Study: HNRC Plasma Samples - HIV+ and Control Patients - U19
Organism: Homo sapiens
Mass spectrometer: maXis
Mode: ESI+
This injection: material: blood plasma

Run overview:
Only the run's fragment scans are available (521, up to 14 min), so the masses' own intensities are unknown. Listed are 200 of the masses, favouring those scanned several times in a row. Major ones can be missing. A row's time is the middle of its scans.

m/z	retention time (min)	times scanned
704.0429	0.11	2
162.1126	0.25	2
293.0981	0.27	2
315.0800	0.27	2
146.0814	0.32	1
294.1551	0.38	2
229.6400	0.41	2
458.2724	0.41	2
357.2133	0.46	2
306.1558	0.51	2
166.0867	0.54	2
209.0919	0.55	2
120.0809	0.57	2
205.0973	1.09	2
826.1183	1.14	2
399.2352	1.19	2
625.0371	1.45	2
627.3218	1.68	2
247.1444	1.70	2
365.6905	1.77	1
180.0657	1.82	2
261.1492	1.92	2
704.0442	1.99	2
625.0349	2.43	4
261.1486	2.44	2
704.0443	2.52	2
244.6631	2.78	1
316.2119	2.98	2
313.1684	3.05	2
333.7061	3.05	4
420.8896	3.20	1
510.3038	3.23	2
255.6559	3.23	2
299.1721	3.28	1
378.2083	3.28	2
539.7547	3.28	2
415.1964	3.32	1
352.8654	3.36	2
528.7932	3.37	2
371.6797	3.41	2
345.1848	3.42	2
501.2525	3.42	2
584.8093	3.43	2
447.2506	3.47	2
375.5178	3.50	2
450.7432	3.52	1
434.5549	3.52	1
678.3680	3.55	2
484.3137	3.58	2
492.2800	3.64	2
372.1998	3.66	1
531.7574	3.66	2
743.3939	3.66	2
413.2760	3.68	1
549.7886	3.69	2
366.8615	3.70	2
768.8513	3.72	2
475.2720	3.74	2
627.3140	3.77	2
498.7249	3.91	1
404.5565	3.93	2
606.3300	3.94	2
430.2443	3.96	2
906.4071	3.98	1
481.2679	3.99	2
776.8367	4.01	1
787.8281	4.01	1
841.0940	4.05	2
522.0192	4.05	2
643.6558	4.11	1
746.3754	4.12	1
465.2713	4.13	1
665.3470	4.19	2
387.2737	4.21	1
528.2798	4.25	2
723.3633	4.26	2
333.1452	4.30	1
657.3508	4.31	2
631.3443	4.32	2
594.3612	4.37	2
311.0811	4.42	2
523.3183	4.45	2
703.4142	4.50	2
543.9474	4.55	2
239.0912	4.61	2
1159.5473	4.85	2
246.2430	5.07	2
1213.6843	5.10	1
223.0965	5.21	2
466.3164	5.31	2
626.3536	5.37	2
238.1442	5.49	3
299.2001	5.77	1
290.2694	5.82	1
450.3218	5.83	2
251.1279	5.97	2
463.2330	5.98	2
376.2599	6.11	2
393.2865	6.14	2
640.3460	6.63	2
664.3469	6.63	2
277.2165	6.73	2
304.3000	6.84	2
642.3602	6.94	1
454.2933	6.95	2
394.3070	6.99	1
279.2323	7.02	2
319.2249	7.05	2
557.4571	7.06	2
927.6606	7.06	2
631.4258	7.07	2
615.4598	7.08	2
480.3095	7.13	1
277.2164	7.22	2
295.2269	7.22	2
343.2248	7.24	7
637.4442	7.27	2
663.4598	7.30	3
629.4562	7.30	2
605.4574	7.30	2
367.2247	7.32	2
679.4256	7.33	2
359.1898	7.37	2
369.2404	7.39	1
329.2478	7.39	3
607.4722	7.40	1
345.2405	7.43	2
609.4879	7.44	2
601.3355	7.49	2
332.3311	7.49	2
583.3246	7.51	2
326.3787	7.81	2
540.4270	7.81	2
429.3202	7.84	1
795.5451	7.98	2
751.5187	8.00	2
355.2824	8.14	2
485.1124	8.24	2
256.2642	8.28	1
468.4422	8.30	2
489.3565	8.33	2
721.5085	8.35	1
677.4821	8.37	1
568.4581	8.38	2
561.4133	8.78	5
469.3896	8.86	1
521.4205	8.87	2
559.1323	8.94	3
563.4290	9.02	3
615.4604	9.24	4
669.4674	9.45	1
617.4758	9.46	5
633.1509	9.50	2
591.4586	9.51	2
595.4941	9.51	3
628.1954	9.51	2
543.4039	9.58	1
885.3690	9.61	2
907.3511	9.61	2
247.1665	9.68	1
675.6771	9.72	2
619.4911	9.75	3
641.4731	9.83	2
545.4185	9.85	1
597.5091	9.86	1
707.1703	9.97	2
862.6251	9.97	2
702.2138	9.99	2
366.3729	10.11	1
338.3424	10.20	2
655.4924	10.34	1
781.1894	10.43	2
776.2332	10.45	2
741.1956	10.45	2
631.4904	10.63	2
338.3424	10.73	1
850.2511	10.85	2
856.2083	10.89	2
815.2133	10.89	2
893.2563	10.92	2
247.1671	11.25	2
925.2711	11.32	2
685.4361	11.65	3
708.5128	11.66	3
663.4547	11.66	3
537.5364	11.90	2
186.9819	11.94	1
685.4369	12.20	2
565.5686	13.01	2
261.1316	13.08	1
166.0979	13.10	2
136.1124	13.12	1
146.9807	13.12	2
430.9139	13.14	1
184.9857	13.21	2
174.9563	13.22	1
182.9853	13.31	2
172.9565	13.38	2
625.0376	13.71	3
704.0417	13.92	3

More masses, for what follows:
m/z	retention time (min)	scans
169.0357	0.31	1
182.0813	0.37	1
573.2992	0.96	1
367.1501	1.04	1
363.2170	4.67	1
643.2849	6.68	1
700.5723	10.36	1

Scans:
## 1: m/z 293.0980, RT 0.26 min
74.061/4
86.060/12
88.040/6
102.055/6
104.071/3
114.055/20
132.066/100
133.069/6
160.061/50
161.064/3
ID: EDTA, C10H16N2O8, [M+H]+, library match (level 2). SMILES O=C(O)CN(CCN(CC(=O)O)CC(=O)O)CC(=O)O.
Peak formulas, by exact mass: 74.061 = C3H8NO+; 86.060 = C4H8NO+; 88.040 = C3H6NO2+; 102.055 = C4H8NO2+; 104.071 = C4H10NO2+; 114.055 = C5H8NO2+; 132.066 = C5H10NO3+; 160.061 = C6H10NO4+ (*CCN(CC(=O)O)CC(=O)O)

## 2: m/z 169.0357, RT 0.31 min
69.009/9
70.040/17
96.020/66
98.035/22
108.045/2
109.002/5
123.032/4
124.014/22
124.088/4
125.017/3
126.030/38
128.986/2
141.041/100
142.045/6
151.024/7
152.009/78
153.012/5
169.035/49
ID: Putatively Uric acid (C5H4N4O3, [M+H]+): c12[nH]c(=O)[nH]c(=O)c1[nH]c(=O)[nH]2.
Peak formulas, by exact mass: 69.009 = C2HN2O+; 96.020 = C3H2N3O+ (C2H3NO2 lost); 98.035 = C3H4N3O+ (C2HNO2 lost); 124.014 = C4H2N3O2+ (CH3NO lost); 126.030 = C4H4N3O2+ (HNCO lost); 141.041 = C4H5N4O2+ (CO lost); 151.024 = C5H3N4O2+ (H2O lost); 169.035 = precursor

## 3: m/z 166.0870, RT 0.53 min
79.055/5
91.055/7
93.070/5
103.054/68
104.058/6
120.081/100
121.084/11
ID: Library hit: Phenylalanine; C9H11NO2; [M+H]+; NC(Cc1ccccc1)C(=O)O.
Peak formulas, by exact mass: 79.055 = C6H7+ (*c1ccccc1); 91.055 = C7H7+ benzyl/tropylium; 93.070 = C7H9+ (*Cc1ccccc1); 103.054 = C8H7+ (CH5NO2 lost); 120.081 = C8H10N+ phenylalanine immonium

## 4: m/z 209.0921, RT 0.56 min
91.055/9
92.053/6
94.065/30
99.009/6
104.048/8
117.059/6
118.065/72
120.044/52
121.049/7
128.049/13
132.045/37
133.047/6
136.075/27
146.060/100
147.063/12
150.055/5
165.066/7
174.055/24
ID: Kynurenine, C10H12N2O3, [M+H]+, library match (level 2). SMILES Nc1ccccc1C(=O)CC(N)C(=O)O.
Peak formulas, by exact mass: 91.055 = C7H7+; 94.065 = C6H8N+ (*c1ccccc1N); 118.065 = C8H8N+ (C2H5NO3 lost); 120.044 = C7H6NO+ (*C(=O)c1ccccc1N); 128.049 = C9H6N+; 132.045 = C8H6NO+ (C2H7NO2 lost); 136.075 = C8H10NO+ (*CC(=O)c1ccccc1N); 146.060 = C9H8NO+ (CH5NO2 lost); 174.055 = C10H8NO2+ (H2O + NH3 lost)

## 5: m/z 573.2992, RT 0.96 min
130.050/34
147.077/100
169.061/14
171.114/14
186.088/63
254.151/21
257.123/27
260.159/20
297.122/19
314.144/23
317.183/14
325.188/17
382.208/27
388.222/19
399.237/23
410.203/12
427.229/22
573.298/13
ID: Tentatively CCC(C)C(NC(=O)CNC(=O)C(N)CCC(N)=O)C(=O)NC(C)C(=O)NCC(=O)NC(CCC(N)=O)C(=O)O or a related isomer (C23H40N8O9, [M+H]+).
Peak formulas, by exact mass: 130.050 = C5H8NO3+; 147.077 = C5H11N2O3+; 169.061 = C7H9N2O3+; 171.114 = C8H15N2O2+; 186.088 = C7H12N3O3+; 254.151 = C12H20N3O3+; 257.123 = C9H21O8+; 297.122 = C13H13N8O+; 325.188 = C15H25N4O4+; 410.203 = C18H28N5O6+; 573.298 = precursor

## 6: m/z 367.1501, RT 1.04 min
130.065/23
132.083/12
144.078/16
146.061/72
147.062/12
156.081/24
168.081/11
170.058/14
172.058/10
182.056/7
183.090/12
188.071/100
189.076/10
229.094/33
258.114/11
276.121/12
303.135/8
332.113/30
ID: [M+H]+ of C17H22N2O7; best candidate, uncertain: 1-beta-D-Glucopyranosyl-L-tryptophan, NC(Cc1cn(C2OC(CO)C(O)C(O)C2O)c2ccccc12)C(=O)O.
Possible structures for C17H22N2O7 [M+H]+ (probability): 1-beta-D-Glucopyranosyl-L-tryptophan, NC(Cc1cn(C2OC(CO)C(O)C(O)C2O)c2ccccc12)C(=O)O, p=0.70; Tryptophan 2-C-mannoside, NC(Cc1c(C2OC(CO)C(O)C(O)C2O)[nH]c2ccccc12)C(=O)O, p=0.09; something else, p=0.21
Peak formulas, by exact mass: 130.065 = C9H8N+; 146.061 = C9H8NO+; 156.081 = C11H10N+; 168.081 = C12H10N+; 170.058 = C8H10O4+•; 183.090 = C9H13NO3+•; 188.071 = C11H10NO2+; 229.094 = C10H15NO5+•; 303.135 = C16H19N2O4+ (CH2O2 + H2O lost); 332.113 = C17H18NO6+ (H2O + NH3 lost)

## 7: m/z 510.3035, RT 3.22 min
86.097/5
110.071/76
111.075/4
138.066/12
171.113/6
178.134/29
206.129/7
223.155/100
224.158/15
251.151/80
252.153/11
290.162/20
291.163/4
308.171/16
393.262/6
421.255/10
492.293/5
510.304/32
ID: Tentatively CC(C)CC(NC(=O)CNC(=O)C(CC(C)C)NC(=O)C(N)Cc1cnc[nH]1)C(=O)NC(C)C(=O)O or a related isomer (C23H39N7O6, [M+H]+). Class: Polypeptides.
Possible structures for C23H39N7O6 [M+H]+ (probability): CC(C)CC(NC(=O)CNC(=O)C(CC(C)C)NC(=O)C(N)Cc1cnc[nH]1)C(=O)NC(C)C(=O)O, p=0.32; CCC(C)C(NC(=O)C(N)Cc1cnc[nH]1)C(=O)NCC(=O)NC(CC(C)C)C(=O)NC(C)C(=O)O (in silico), p=0.03; something else, p=0.65
Peak formulas, by exact mass: 86.097 = C5H12N+; 110.071 = C5H8N3+; 138.066 = C6H8N3O+; 171.113 = C8H15N2O2+; 178.134 = C10H16N3+; 206.129 = C11H16N3O+; 223.155 = C11H19N4O+; 251.151 = C12H19N4O2+; 290.162 = C14H20N5O2+; 308.171 = C14H22N5O3+; 393.262 = C19H33N6O3+; 421.255 = C20H33N6O4+ (C3H7NO2 lost); 492.293 = C23H38N7O5+ (H2O lost); 510.304 = precursor

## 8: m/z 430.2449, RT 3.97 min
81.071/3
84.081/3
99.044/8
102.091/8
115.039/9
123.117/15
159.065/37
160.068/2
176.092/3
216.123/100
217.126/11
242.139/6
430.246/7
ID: [M+H]+ of C21H35NO8, probably COC(=O)CCC(=O)OCCN1C(C)(C)CC(OC(=O)CCC(=O)OC)CC1(C)C.
Possible structures for C21H35NO8 [M+H]+ (probability): COC(=O)CCC(=O)OCCN1C(C)(C)CC(OC(=O)CCC(=O)OC)CC1(C)C, p=0.78; something else, p=0.22
Peak formulas, by exact mass: 99.044 = C5H7O2+; 102.091 = C5H12NO+; 115.039 = C5H7O3+ (*C(=O)CCC(=O)OC); 123.117 = C9H15+; 159.065 = C7H11O4+ (*CCOC(=O)CCC(=O)OC); 216.123 = C10H18NO4+; 242.139 = C12H20NO4+; 430.246 = precursor

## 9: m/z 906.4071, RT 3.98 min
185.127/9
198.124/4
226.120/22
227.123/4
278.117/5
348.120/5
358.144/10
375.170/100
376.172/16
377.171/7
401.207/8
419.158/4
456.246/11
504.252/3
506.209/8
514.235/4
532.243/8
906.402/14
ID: Tentatively CSCCC(NC(=O)C(CCC(N)=O)NC(=O)C1CCCN1C(=O)C(CCSC)NC(=O)C(CC(=O)O)NC(=O)C(NC(=O)C(CC(C)C)NC(=O)C(C)N)C(C)O)C(=O)O or a related isomer (C37H63N9O13S2, [M+H]+).
Possible structures for C37H63N9O13S2 [M+H]+ (probability): CSCCC(NC(=O)C(CCC(N)=O)NC(=O)C1CCCN1C(=O)C(CCSC)NC(=O)C(CC(=O)O)NC(=O)C(NC(=O)C(CC(C)C)NC(=O)C(C)N)C(C)O)C(=O)O, p=0.40; CSCCC(NC(=O)C(CCC(N)=O)NC(=O)C1CCCN1C(=O)C(CCSC)NC(=O)C(CC(=O)O)NC(=O)C(NC(=O)C(C)NC(=O)C(N)CC(C)C)C(C)O)C(=O)O (in silico), p=0.03; something else, p=0.57

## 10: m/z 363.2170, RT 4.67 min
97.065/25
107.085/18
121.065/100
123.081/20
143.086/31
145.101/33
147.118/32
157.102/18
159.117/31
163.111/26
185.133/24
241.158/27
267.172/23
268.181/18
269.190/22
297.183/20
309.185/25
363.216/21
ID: [M+H]+ of C21H30O5, probably Hydrocortisone, CC12CCC(=O)C=C1CCC1C2C(O)CC2(C)C1CCC2(O)C(=O)CO.
Possible structures for C21H30O5 [M+H]+ (probability): Hydrocortisone, CC12CCC(=O)C=C1CCC1C2C(O)CC2(C)C1CCC2(O)C(=O)CO, p=0.73; CC12CCC(=O)C=C1CCC1(O)C2CCC2(C)C1CCC2(O)C(=O)CO, p=0.04; something else, p=0.23
Peak formulas, by exact mass: 97.065 = C6H9O+; 107.085 = C8H11+; 121.065 = C8H9O+; 123.081 = C8H11O+; 143.086 = C11H11+; 145.101 = C11H13+; 147.118 = C11H15+; 157.102 = C12H13+; 159.117 = C12H15+; 163.111 = C11H15O+; 185.133 = C14H17+; 269.190 = C19H25O+ (C2H6O4 lost); 309.185 = C21H25O2+ (3 H2O lost); 363.216 = precursor

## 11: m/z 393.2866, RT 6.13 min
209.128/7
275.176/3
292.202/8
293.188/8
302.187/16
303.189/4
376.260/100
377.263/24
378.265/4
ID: [M+NH4]+ of C21H33N3O3; best candidate, uncertain: CC(C)(C)C(=O)Nc1cc(NC(=O)C(C)(C)C)cc(NC(=O)C(C)(C)C)c1.
Possible structures for C21H33N3O3 [M+NH4]+ (probability): CC(C)(C)C(=O)Nc1cc(NC(=O)C(C)(C)C)cc(NC(=O)C(C)(C)C)c1, p=0.67; N-[3,5-bis(2-methylbutanoylamino)phenyl]-2-methylbutanamide, CCC(C)C(=O)Nc1cc(NC(=O)C(C)CC)cc(NC(=O)C(C)CC)c1, p=0.05; something else, p=0.28
Peak formulas, by exact mass: 209.128 = C11H17N2O2+; 292.202 = C16H26N3O2+; 376.260 = C21H34N3O3+ (NH3 lost)

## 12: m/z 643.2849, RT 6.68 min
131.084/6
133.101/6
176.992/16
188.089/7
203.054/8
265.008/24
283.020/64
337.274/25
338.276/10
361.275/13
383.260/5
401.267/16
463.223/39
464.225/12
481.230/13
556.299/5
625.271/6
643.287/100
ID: A weak lead: LPI 20:4, C29H49O12P, [M+Na]+.
Peak formulas, by exact mass: 133.101 = C10H13+; 176.992 = C3H7NaO5P+; 203.054 = C8H11O6+; 265.008 = C6H11NaO8P+; 283.020 = C6H13NaO9P+; 337.274 = C21H37O3+; 361.275 = C23H37O3+; 463.223 = C23H37NaO6P+; 643.287 = precursor

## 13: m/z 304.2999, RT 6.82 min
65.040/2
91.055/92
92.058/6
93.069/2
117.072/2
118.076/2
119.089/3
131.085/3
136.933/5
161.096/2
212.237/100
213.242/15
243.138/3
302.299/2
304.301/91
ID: Benzododecinium, CCCCCCCCCCCC[N+](C)(C)Cc1ccccc1 or a close isomer (C21H38N, [M]+).
Peak formulas, by exact mass: 91.055 = C7H7+; 212.237 = C14H30N+ (C7H8 lost)

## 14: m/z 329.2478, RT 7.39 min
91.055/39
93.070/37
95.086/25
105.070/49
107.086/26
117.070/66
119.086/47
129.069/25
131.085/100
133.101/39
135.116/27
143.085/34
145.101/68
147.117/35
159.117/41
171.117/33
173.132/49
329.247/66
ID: C22H32O2, [M+H]+: FA 22:6 or an isomer (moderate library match).
Peak formulas, by exact mass: 91.055 = C7H7+; 93.070 = C7H9+; 95.086 = C7H11+; 105.070 = C8H9+; 107.086 = C8H11+; 117.070 = C9H9+; 119.086 = C9H11+; 129.069 = C10H9+; 131.085 = C10H11+; 133.101 = C10H13+; 135.116 = C10H15+; 143.085 = C11H11+; 145.101 = C11H13+; 147.117 = C11H15+; 159.117 = C12H15+; 171.117 = C13H15+; 173.132 = C13H17+; 329.247 = precursor

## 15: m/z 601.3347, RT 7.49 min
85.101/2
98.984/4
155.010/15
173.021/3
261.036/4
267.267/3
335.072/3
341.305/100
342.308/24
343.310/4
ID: Probably LPI 18:0, C27H53O12P, as [M+H]+.
Peak formulas, by exact mass: 155.010 = C3H8O5P+; 341.305 = C21H41O3+

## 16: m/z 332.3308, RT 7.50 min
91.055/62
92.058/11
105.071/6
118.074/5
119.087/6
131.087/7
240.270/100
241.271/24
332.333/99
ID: Benzyl-dimethyl-tetradecylammonium, CCCCCCCCCCCCCC[N+](C)(C)Cc1ccccc1 or a close isomer (C23H42N, [M]+).

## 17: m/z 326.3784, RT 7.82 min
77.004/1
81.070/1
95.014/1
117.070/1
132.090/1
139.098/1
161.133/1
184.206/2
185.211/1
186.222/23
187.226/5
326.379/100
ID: Didecyl-dimethylammonium, CCCCCCCCCC[N+](C)(C)CCCCCCCCCC or a close isomer (C22H48N, [M]+).
Peak formulas, by exact mass: 184.206 = C12H26N+; 186.222 = C12H28N+; 326.379 = precursor

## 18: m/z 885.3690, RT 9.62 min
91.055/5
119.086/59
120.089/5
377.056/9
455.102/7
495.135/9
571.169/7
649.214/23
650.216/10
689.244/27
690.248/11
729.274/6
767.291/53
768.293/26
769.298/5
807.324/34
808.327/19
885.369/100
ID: [M+H]+ of C53H58O8P2; best candidate, uncertain: CC(C)(c1ccccc1)c1ccc(OP2(=O)OCC3(CO2)COP(=O)(Oc2ccc(C(C)(C)c4ccccc4)cc2C(C)(C)c2ccccc2)OC3)c(C(C)(C)c2ccccc2)c1.
Possible structures for C53H58O8P2 [M+H]+ (probability): CC(C)(c1ccccc1)c1ccc(OP2(=O)OCC3(CO2)COP(=O)(Oc2ccc(C(C)(C)c4ccccc4)cc2C(C)(C)c2ccccc2)OC3)c(C(C)(C)c2ccccc2)c1, p=0.55; something else, p=0.45
Peak formulas, by exact mass: 91.055 = C7H7+; 119.086 = C9H11+; 377.056 = C14H19O8P2+; 455.102 = C20H25O8P2+; 571.169 = C36H28O5P+; 729.274 = C41H47O8P2+; 807.324 = C47H53O8P2+ (C6H6 lost); 808.327 = C47H54O8P2+•; 885.369 = precursor

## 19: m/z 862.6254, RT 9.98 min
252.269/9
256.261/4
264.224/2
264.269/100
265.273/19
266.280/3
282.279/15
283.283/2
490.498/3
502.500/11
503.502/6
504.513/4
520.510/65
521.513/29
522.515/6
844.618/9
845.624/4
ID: Hex2Cer 18:1;O2/16:0, C46H87NO13, [M+H]+ (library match).
Peak formulas, by exact mass: 252.269 = C17H34N+; 264.269 = C18H34N+; 282.279 = C18H36NO+; 490.498 = C33H64NO+; 502.500 = C34H64NO+; 504.513 = C34H66NO+; 520.510 = C34H66NO2+; 844.618 = C46H86NO12+ (H2O lost)

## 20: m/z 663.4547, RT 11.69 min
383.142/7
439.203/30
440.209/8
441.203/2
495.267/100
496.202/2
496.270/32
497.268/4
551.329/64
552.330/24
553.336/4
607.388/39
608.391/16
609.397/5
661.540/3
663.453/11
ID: C42H63O4P, seen as [M+H]+. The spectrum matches Tris(2,4-di-tert-butylphenyl)phosphate, CC(C)(C)c1ccc(OP(=O)(Oc2ccc(C(C)(C)C)cc2C(C)(C)C)Oc2ccc(C(C)(C)C)cc2C(C)(C)C)c(C(C)(C)C)c1 (MSI level 2).
Peak formulas, by exact mass: 383.142 = C22H24O4P+; 439.203 = C26H32O4P+; 495.267 = C30H40O4P+; 551.329 = C34H48O4P+; 663.453 = precursor

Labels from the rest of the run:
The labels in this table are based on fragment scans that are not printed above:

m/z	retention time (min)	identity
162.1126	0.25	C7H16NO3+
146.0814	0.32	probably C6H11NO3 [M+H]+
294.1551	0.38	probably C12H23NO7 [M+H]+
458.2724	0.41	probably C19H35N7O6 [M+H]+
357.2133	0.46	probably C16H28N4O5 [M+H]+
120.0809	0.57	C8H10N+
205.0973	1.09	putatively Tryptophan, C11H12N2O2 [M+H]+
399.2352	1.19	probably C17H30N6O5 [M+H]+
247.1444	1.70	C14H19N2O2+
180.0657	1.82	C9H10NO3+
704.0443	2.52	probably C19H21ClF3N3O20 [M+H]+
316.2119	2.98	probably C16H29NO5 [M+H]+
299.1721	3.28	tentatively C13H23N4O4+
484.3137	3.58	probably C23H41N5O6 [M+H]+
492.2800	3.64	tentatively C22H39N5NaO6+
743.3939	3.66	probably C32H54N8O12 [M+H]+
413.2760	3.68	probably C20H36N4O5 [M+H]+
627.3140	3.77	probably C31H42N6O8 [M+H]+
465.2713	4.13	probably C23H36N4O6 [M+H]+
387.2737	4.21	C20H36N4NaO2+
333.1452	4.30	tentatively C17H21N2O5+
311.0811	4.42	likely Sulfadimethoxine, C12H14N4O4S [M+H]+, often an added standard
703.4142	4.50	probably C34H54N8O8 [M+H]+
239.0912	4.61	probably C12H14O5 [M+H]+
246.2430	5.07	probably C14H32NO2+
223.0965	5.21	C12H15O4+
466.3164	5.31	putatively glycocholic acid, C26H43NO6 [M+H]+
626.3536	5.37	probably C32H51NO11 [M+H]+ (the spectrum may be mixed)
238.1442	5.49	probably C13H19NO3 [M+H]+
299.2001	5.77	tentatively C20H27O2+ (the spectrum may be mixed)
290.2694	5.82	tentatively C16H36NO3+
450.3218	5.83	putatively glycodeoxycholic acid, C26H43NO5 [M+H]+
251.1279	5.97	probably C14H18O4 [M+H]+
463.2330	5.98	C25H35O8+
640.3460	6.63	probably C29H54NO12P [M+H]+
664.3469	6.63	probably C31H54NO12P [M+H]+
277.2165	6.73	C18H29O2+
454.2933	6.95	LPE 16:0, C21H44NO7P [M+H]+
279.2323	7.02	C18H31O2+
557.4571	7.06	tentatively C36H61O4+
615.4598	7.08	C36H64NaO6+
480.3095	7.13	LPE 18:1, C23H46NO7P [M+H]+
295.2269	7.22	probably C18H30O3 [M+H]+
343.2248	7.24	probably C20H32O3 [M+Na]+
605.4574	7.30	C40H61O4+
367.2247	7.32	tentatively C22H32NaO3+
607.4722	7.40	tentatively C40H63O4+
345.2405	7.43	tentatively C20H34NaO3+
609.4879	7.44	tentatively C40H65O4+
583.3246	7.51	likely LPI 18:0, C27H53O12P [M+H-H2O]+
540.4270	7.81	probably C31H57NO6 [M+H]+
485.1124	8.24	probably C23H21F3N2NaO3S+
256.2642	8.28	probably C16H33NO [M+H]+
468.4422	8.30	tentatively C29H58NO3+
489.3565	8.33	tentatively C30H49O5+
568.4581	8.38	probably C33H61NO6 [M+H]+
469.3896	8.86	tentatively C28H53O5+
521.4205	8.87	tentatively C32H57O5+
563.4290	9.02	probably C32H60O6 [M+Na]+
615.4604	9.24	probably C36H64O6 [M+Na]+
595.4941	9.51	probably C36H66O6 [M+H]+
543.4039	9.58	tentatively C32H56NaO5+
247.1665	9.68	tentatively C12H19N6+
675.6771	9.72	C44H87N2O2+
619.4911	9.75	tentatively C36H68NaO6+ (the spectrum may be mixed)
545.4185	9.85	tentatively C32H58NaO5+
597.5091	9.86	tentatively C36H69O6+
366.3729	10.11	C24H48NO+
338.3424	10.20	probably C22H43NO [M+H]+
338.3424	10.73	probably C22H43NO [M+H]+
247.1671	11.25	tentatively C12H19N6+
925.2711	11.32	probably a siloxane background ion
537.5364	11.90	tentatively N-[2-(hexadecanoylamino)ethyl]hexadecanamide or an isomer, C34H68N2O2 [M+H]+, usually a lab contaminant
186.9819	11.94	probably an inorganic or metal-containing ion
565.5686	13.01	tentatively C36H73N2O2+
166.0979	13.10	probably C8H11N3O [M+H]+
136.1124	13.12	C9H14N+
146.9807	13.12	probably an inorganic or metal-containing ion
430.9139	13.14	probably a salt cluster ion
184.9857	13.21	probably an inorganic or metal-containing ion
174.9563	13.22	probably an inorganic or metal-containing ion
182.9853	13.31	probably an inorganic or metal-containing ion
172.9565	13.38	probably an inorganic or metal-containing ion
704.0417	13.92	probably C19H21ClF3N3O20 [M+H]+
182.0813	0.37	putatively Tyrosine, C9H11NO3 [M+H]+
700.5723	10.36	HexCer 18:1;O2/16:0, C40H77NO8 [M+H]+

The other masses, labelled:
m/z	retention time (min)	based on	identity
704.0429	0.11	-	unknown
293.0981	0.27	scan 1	putatively EDTA, C10H16N2O8 [M+H]+, usually a lab contaminant
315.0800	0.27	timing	probably [M+Na]+ of the molecule that gives 293.0981 (putatively EDTA), usually a lab contaminant
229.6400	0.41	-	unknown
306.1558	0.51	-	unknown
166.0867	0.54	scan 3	putatively Phenylalanine, C9H11NO2 [M+H]+
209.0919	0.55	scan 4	putatively Kynurenine, C10H12N2O3 [M+H]+
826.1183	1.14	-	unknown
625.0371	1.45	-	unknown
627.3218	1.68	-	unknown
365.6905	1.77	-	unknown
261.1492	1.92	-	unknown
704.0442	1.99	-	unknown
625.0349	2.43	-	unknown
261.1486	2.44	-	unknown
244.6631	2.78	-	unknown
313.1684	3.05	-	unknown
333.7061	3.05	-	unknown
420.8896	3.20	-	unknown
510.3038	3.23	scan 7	tentatively CC(C)CC(NC(=O)CNC(=O)C(CC(C)C)NC(=O)C(N)Cc1cnc[nH]1)C(=O)NC(C)C(=O)O or an isomer, C23H39N7O6 [M+H]+
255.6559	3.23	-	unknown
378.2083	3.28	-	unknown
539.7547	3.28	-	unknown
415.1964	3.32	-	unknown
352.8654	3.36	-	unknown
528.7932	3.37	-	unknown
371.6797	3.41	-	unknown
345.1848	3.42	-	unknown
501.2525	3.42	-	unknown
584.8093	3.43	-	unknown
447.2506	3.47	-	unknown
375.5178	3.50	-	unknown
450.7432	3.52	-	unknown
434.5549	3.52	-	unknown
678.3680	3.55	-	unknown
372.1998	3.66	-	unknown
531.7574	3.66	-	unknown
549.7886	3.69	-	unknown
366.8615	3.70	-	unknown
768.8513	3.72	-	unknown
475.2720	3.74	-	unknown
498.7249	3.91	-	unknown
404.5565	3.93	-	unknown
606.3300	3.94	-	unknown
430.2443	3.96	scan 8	likely COC(=O)CCC(=O)OCCN1C(C)(C)CC(OC(=O)CCC(=O)OC)CC1(C)C, C21H35NO8 [M+H]+, usually a lab contaminant
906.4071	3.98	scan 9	tentatively CSCCC(NC(=O)C(CCC(N)=O)NC(=O)C1CCCN1C(=O)C(CCSC)NC(=O)C(CC(=O)O)NC(=O)C(NC(=O)C(CC(C)C)NC(=O)C(C)N)C(C)O)C(=O)O or an isomer, C37H63N9O13S2 [M+H]+
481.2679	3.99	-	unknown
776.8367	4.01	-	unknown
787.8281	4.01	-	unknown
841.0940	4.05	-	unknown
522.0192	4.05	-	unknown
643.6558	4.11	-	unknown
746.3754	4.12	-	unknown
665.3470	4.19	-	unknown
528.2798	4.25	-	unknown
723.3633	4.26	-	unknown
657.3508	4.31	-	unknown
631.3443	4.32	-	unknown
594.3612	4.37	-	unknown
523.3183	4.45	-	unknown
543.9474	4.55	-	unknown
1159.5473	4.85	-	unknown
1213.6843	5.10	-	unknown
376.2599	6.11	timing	probably [M+H]+ of the molecule that gives 393.2865 (C21H33N3O3), usually a lab contaminant
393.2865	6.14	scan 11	tentatively CC(C)(C)C(=O)Nc1cc(NC(=O)C(C)(C)C)cc(NC(=O)C(C)(C)C)c1, C21H33N3O3 [M+NH4]+, usually a lab contaminant
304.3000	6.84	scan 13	Benzododecinium or an isomer, C21H38N [M]+, usually a lab contaminant
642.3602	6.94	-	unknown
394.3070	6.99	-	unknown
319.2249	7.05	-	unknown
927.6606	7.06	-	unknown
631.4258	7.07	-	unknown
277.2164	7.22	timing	probably [M+H-H2O]+ of the molecule that gives 295.2269 (C18H30O3)
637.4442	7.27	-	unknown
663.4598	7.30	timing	probably [2M+Na]+ of the molecule that gives 343.2248 (C20H32O3)
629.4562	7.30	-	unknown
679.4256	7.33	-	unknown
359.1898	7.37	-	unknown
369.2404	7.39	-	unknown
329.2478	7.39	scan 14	tentatively FA 22:6 or an isomer, C22H32O2 [M+H]+
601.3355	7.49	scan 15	likely LPI 18:0, C27H53O12P [M+H]+
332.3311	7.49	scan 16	likely Benzyl-dimethyl-tetradecylammonium or an isomer, C23H42N [M]+, usually a lab contaminant
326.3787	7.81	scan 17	Didecyl-dimethylammonium or an isomer, C22H48N [M]+, usually a lab contaminant
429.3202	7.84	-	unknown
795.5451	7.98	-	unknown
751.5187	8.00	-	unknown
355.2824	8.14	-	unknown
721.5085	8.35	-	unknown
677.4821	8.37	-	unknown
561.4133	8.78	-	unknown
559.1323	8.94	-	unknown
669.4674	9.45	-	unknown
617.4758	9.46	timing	probably [M+Na]+ of the molecule that gives 595.4941 (C36H66O6)
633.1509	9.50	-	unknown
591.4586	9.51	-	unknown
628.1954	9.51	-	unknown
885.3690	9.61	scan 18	tentatively CC(C)(c1ccccc1)c1ccc(OP2(=O)OCC3(CO2)COP(=O)(Oc2ccc(C(C)(C)c4ccccc4)cc2C(C)(C)c2ccccc2)OC3)c(C(C)(C)c2ccccc2)c1, C53H58O8P2 [M+H]+, usually a lab contaminant
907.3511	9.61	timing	probably [M+Na]+ of the molecule that gives 885.3690 (C53H58O8P2), usually a lab contaminant
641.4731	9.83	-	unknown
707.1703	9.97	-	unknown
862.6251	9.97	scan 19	putatively Hex2Cer 18:1;O2/16:0, C46H87NO13 [M+H]+
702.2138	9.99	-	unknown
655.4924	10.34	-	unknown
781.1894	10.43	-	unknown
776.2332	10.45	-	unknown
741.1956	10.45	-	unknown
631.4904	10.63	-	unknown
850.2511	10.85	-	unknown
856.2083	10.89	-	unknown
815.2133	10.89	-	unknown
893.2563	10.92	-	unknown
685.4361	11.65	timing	probably [M+Na]+ of the molecule that gives 663.4547 (putatively Tris(2,4-di-tert-butylphenyl)phosphate), usually a lab contaminant
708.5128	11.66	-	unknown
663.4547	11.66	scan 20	putatively Tris(2,4-di-tert-butylphenyl)phosphate, C42H63O4P [M+H]+, usually a lab contaminant
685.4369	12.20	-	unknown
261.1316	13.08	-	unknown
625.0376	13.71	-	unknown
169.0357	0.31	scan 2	putatively Uric acid, C5H4N4O3 [M+H]+
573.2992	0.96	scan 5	tentatively CCC(C)C(NC(=O)CNC(=O)C(N)CCC(N)=O)C(=O)NC(C)C(=O)NCC(=O)NC(CCC(N)=O)C(=O)O or an isomer, C23H40N8O9 [M+H]+
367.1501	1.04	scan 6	tentatively 1-beta-D-Glucopyranosyl-L-tryptophan, C17H22N2O7 [M+H]+
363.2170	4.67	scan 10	likely Hydrocortisone, C21H30O5 [M+H]+
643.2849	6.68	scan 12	tentatively LPI 20:4, C29H49O12P [M+Na]+

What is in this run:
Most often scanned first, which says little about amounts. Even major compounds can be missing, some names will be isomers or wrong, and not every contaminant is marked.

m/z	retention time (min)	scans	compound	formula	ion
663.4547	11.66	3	putatively Tris(2,4-di-tert-butylphenyl)phosphate, usually a lab contaminant	C42H63O4P	[M+H]+
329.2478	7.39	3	tentatively FA 22:6 or an isomer	C22H32O2	[M+H]+
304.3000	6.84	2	Benzododecinium or an isomer, usually a lab contaminant	C21H38N	[M]+
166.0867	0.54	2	putatively Phenylalanine	C9H11NO2	[M+H]+
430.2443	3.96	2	likely COC(=O)CCC(=O)OCCN1C(C)(C)CC(OC(=O)CCC(=O)OC)CC1(C)C, usually a lab contaminant	C21H35NO8	[M+H]+
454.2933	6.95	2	LPE 16:0	C21H44NO7P	[M+H]+
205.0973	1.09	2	putatively Tryptophan	C11H12N2O2	[M+H]+
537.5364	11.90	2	tentatively N-[2-(hexadecanoylamino)ethyl]hexadecanamide or an isomer, usually a lab contaminant	C34H68N2O2	[M+H]+
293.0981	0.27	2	putatively EDTA, usually a lab contaminant	C10H16N2O8	[M+H]+
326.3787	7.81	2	Didecyl-dimethylammonium or an isomer, usually a lab contaminant	C22H48N	[M]+
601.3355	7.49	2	likely LPI 18:0	C27H53O12P	[M+H]+
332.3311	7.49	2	likely Benzyl-dimethyl-tetradecylammonium or an isomer, usually a lab contaminant	C23H42N	[M]+
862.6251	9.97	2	putatively Hex2Cer 18:1;O2/16:0	C46H87NO13	[M+H]+
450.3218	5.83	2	putatively glycodeoxycholic acid	C26H43NO5	[M+H]+
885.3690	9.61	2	tentatively CC(C)(c1ccccc1)c1ccc(OP2(=O)OCC3(CO2)COP(=O)(Oc2ccc(C(C)(C)c4ccccc4)cc2C(C)(C)c2ccccc2)OC3)c(C(C)(C)c2ccccc2)c1, usually a lab contaminant	C53H58O8P2	[M+H]+
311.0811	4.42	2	likely Sulfadimethoxine, often an added standard	C12H14N4O4S	[M+H]+
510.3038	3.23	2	tentatively CC(C)CC(NC(=O)CNC(=O)C(CC(C)C)NC(=O)C(N)Cc1cnc[nH]1)C(=O)NC(C)C(=O)O or an isomer	C23H39N7O6	[M+H]+
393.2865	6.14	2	tentatively CC(C)(C)C(=O)Nc1cc(NC(=O)C(C)(C)C)cc(NC(=O)C(C)(C)C)c1, usually a lab contaminant	C21H33N3O3	[M+NH4]+
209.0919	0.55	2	putatively Kynurenine	C10H12N2O3	[M+H]+
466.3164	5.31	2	putatively glycocholic acid	C26H43NO6	[M+H]+
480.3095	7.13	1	LPE 18:1	C23H46NO7P	[M+H]+
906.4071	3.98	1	tentatively CSCCC(NC(=O)C(CCC(N)=O)NC(=O)C1CCCN1C(=O)C(CCSC)NC(=O)C(CC(=O)O)NC(=O)C(NC(=O)C(CC(C)C)NC(=O)C(C)N)C(C)O)C(=O)O or an isomer	C37H63N9O13S2	[M+H]+
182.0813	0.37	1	putatively Tyrosine	C9H11NO3	[M+H]+
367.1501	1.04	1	tentatively 1-beta-D-Glucopyranosyl-L-tryptophan	C17H22N2O7	[M+H]+
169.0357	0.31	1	putatively Uric acid	C5H4N4O3	[M+H]+
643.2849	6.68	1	tentatively LPI 20:4	C29H49O12P	[M+Na]+
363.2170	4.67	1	likely Hydrocortisone	C21H30O5	[M+H]+
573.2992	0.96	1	tentatively CCC(C)C(NC(=O)CNC(=O)C(N)CCC(N)=O)C(=O)NC(C)C(=O)NCC(=O)NC(CCC(N)=O)C(=O)O or an isomer	C23H40N8O9	[M+H]+
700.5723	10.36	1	HexCer 18:1;O2/16:0	C40H77NO8	[M+H]+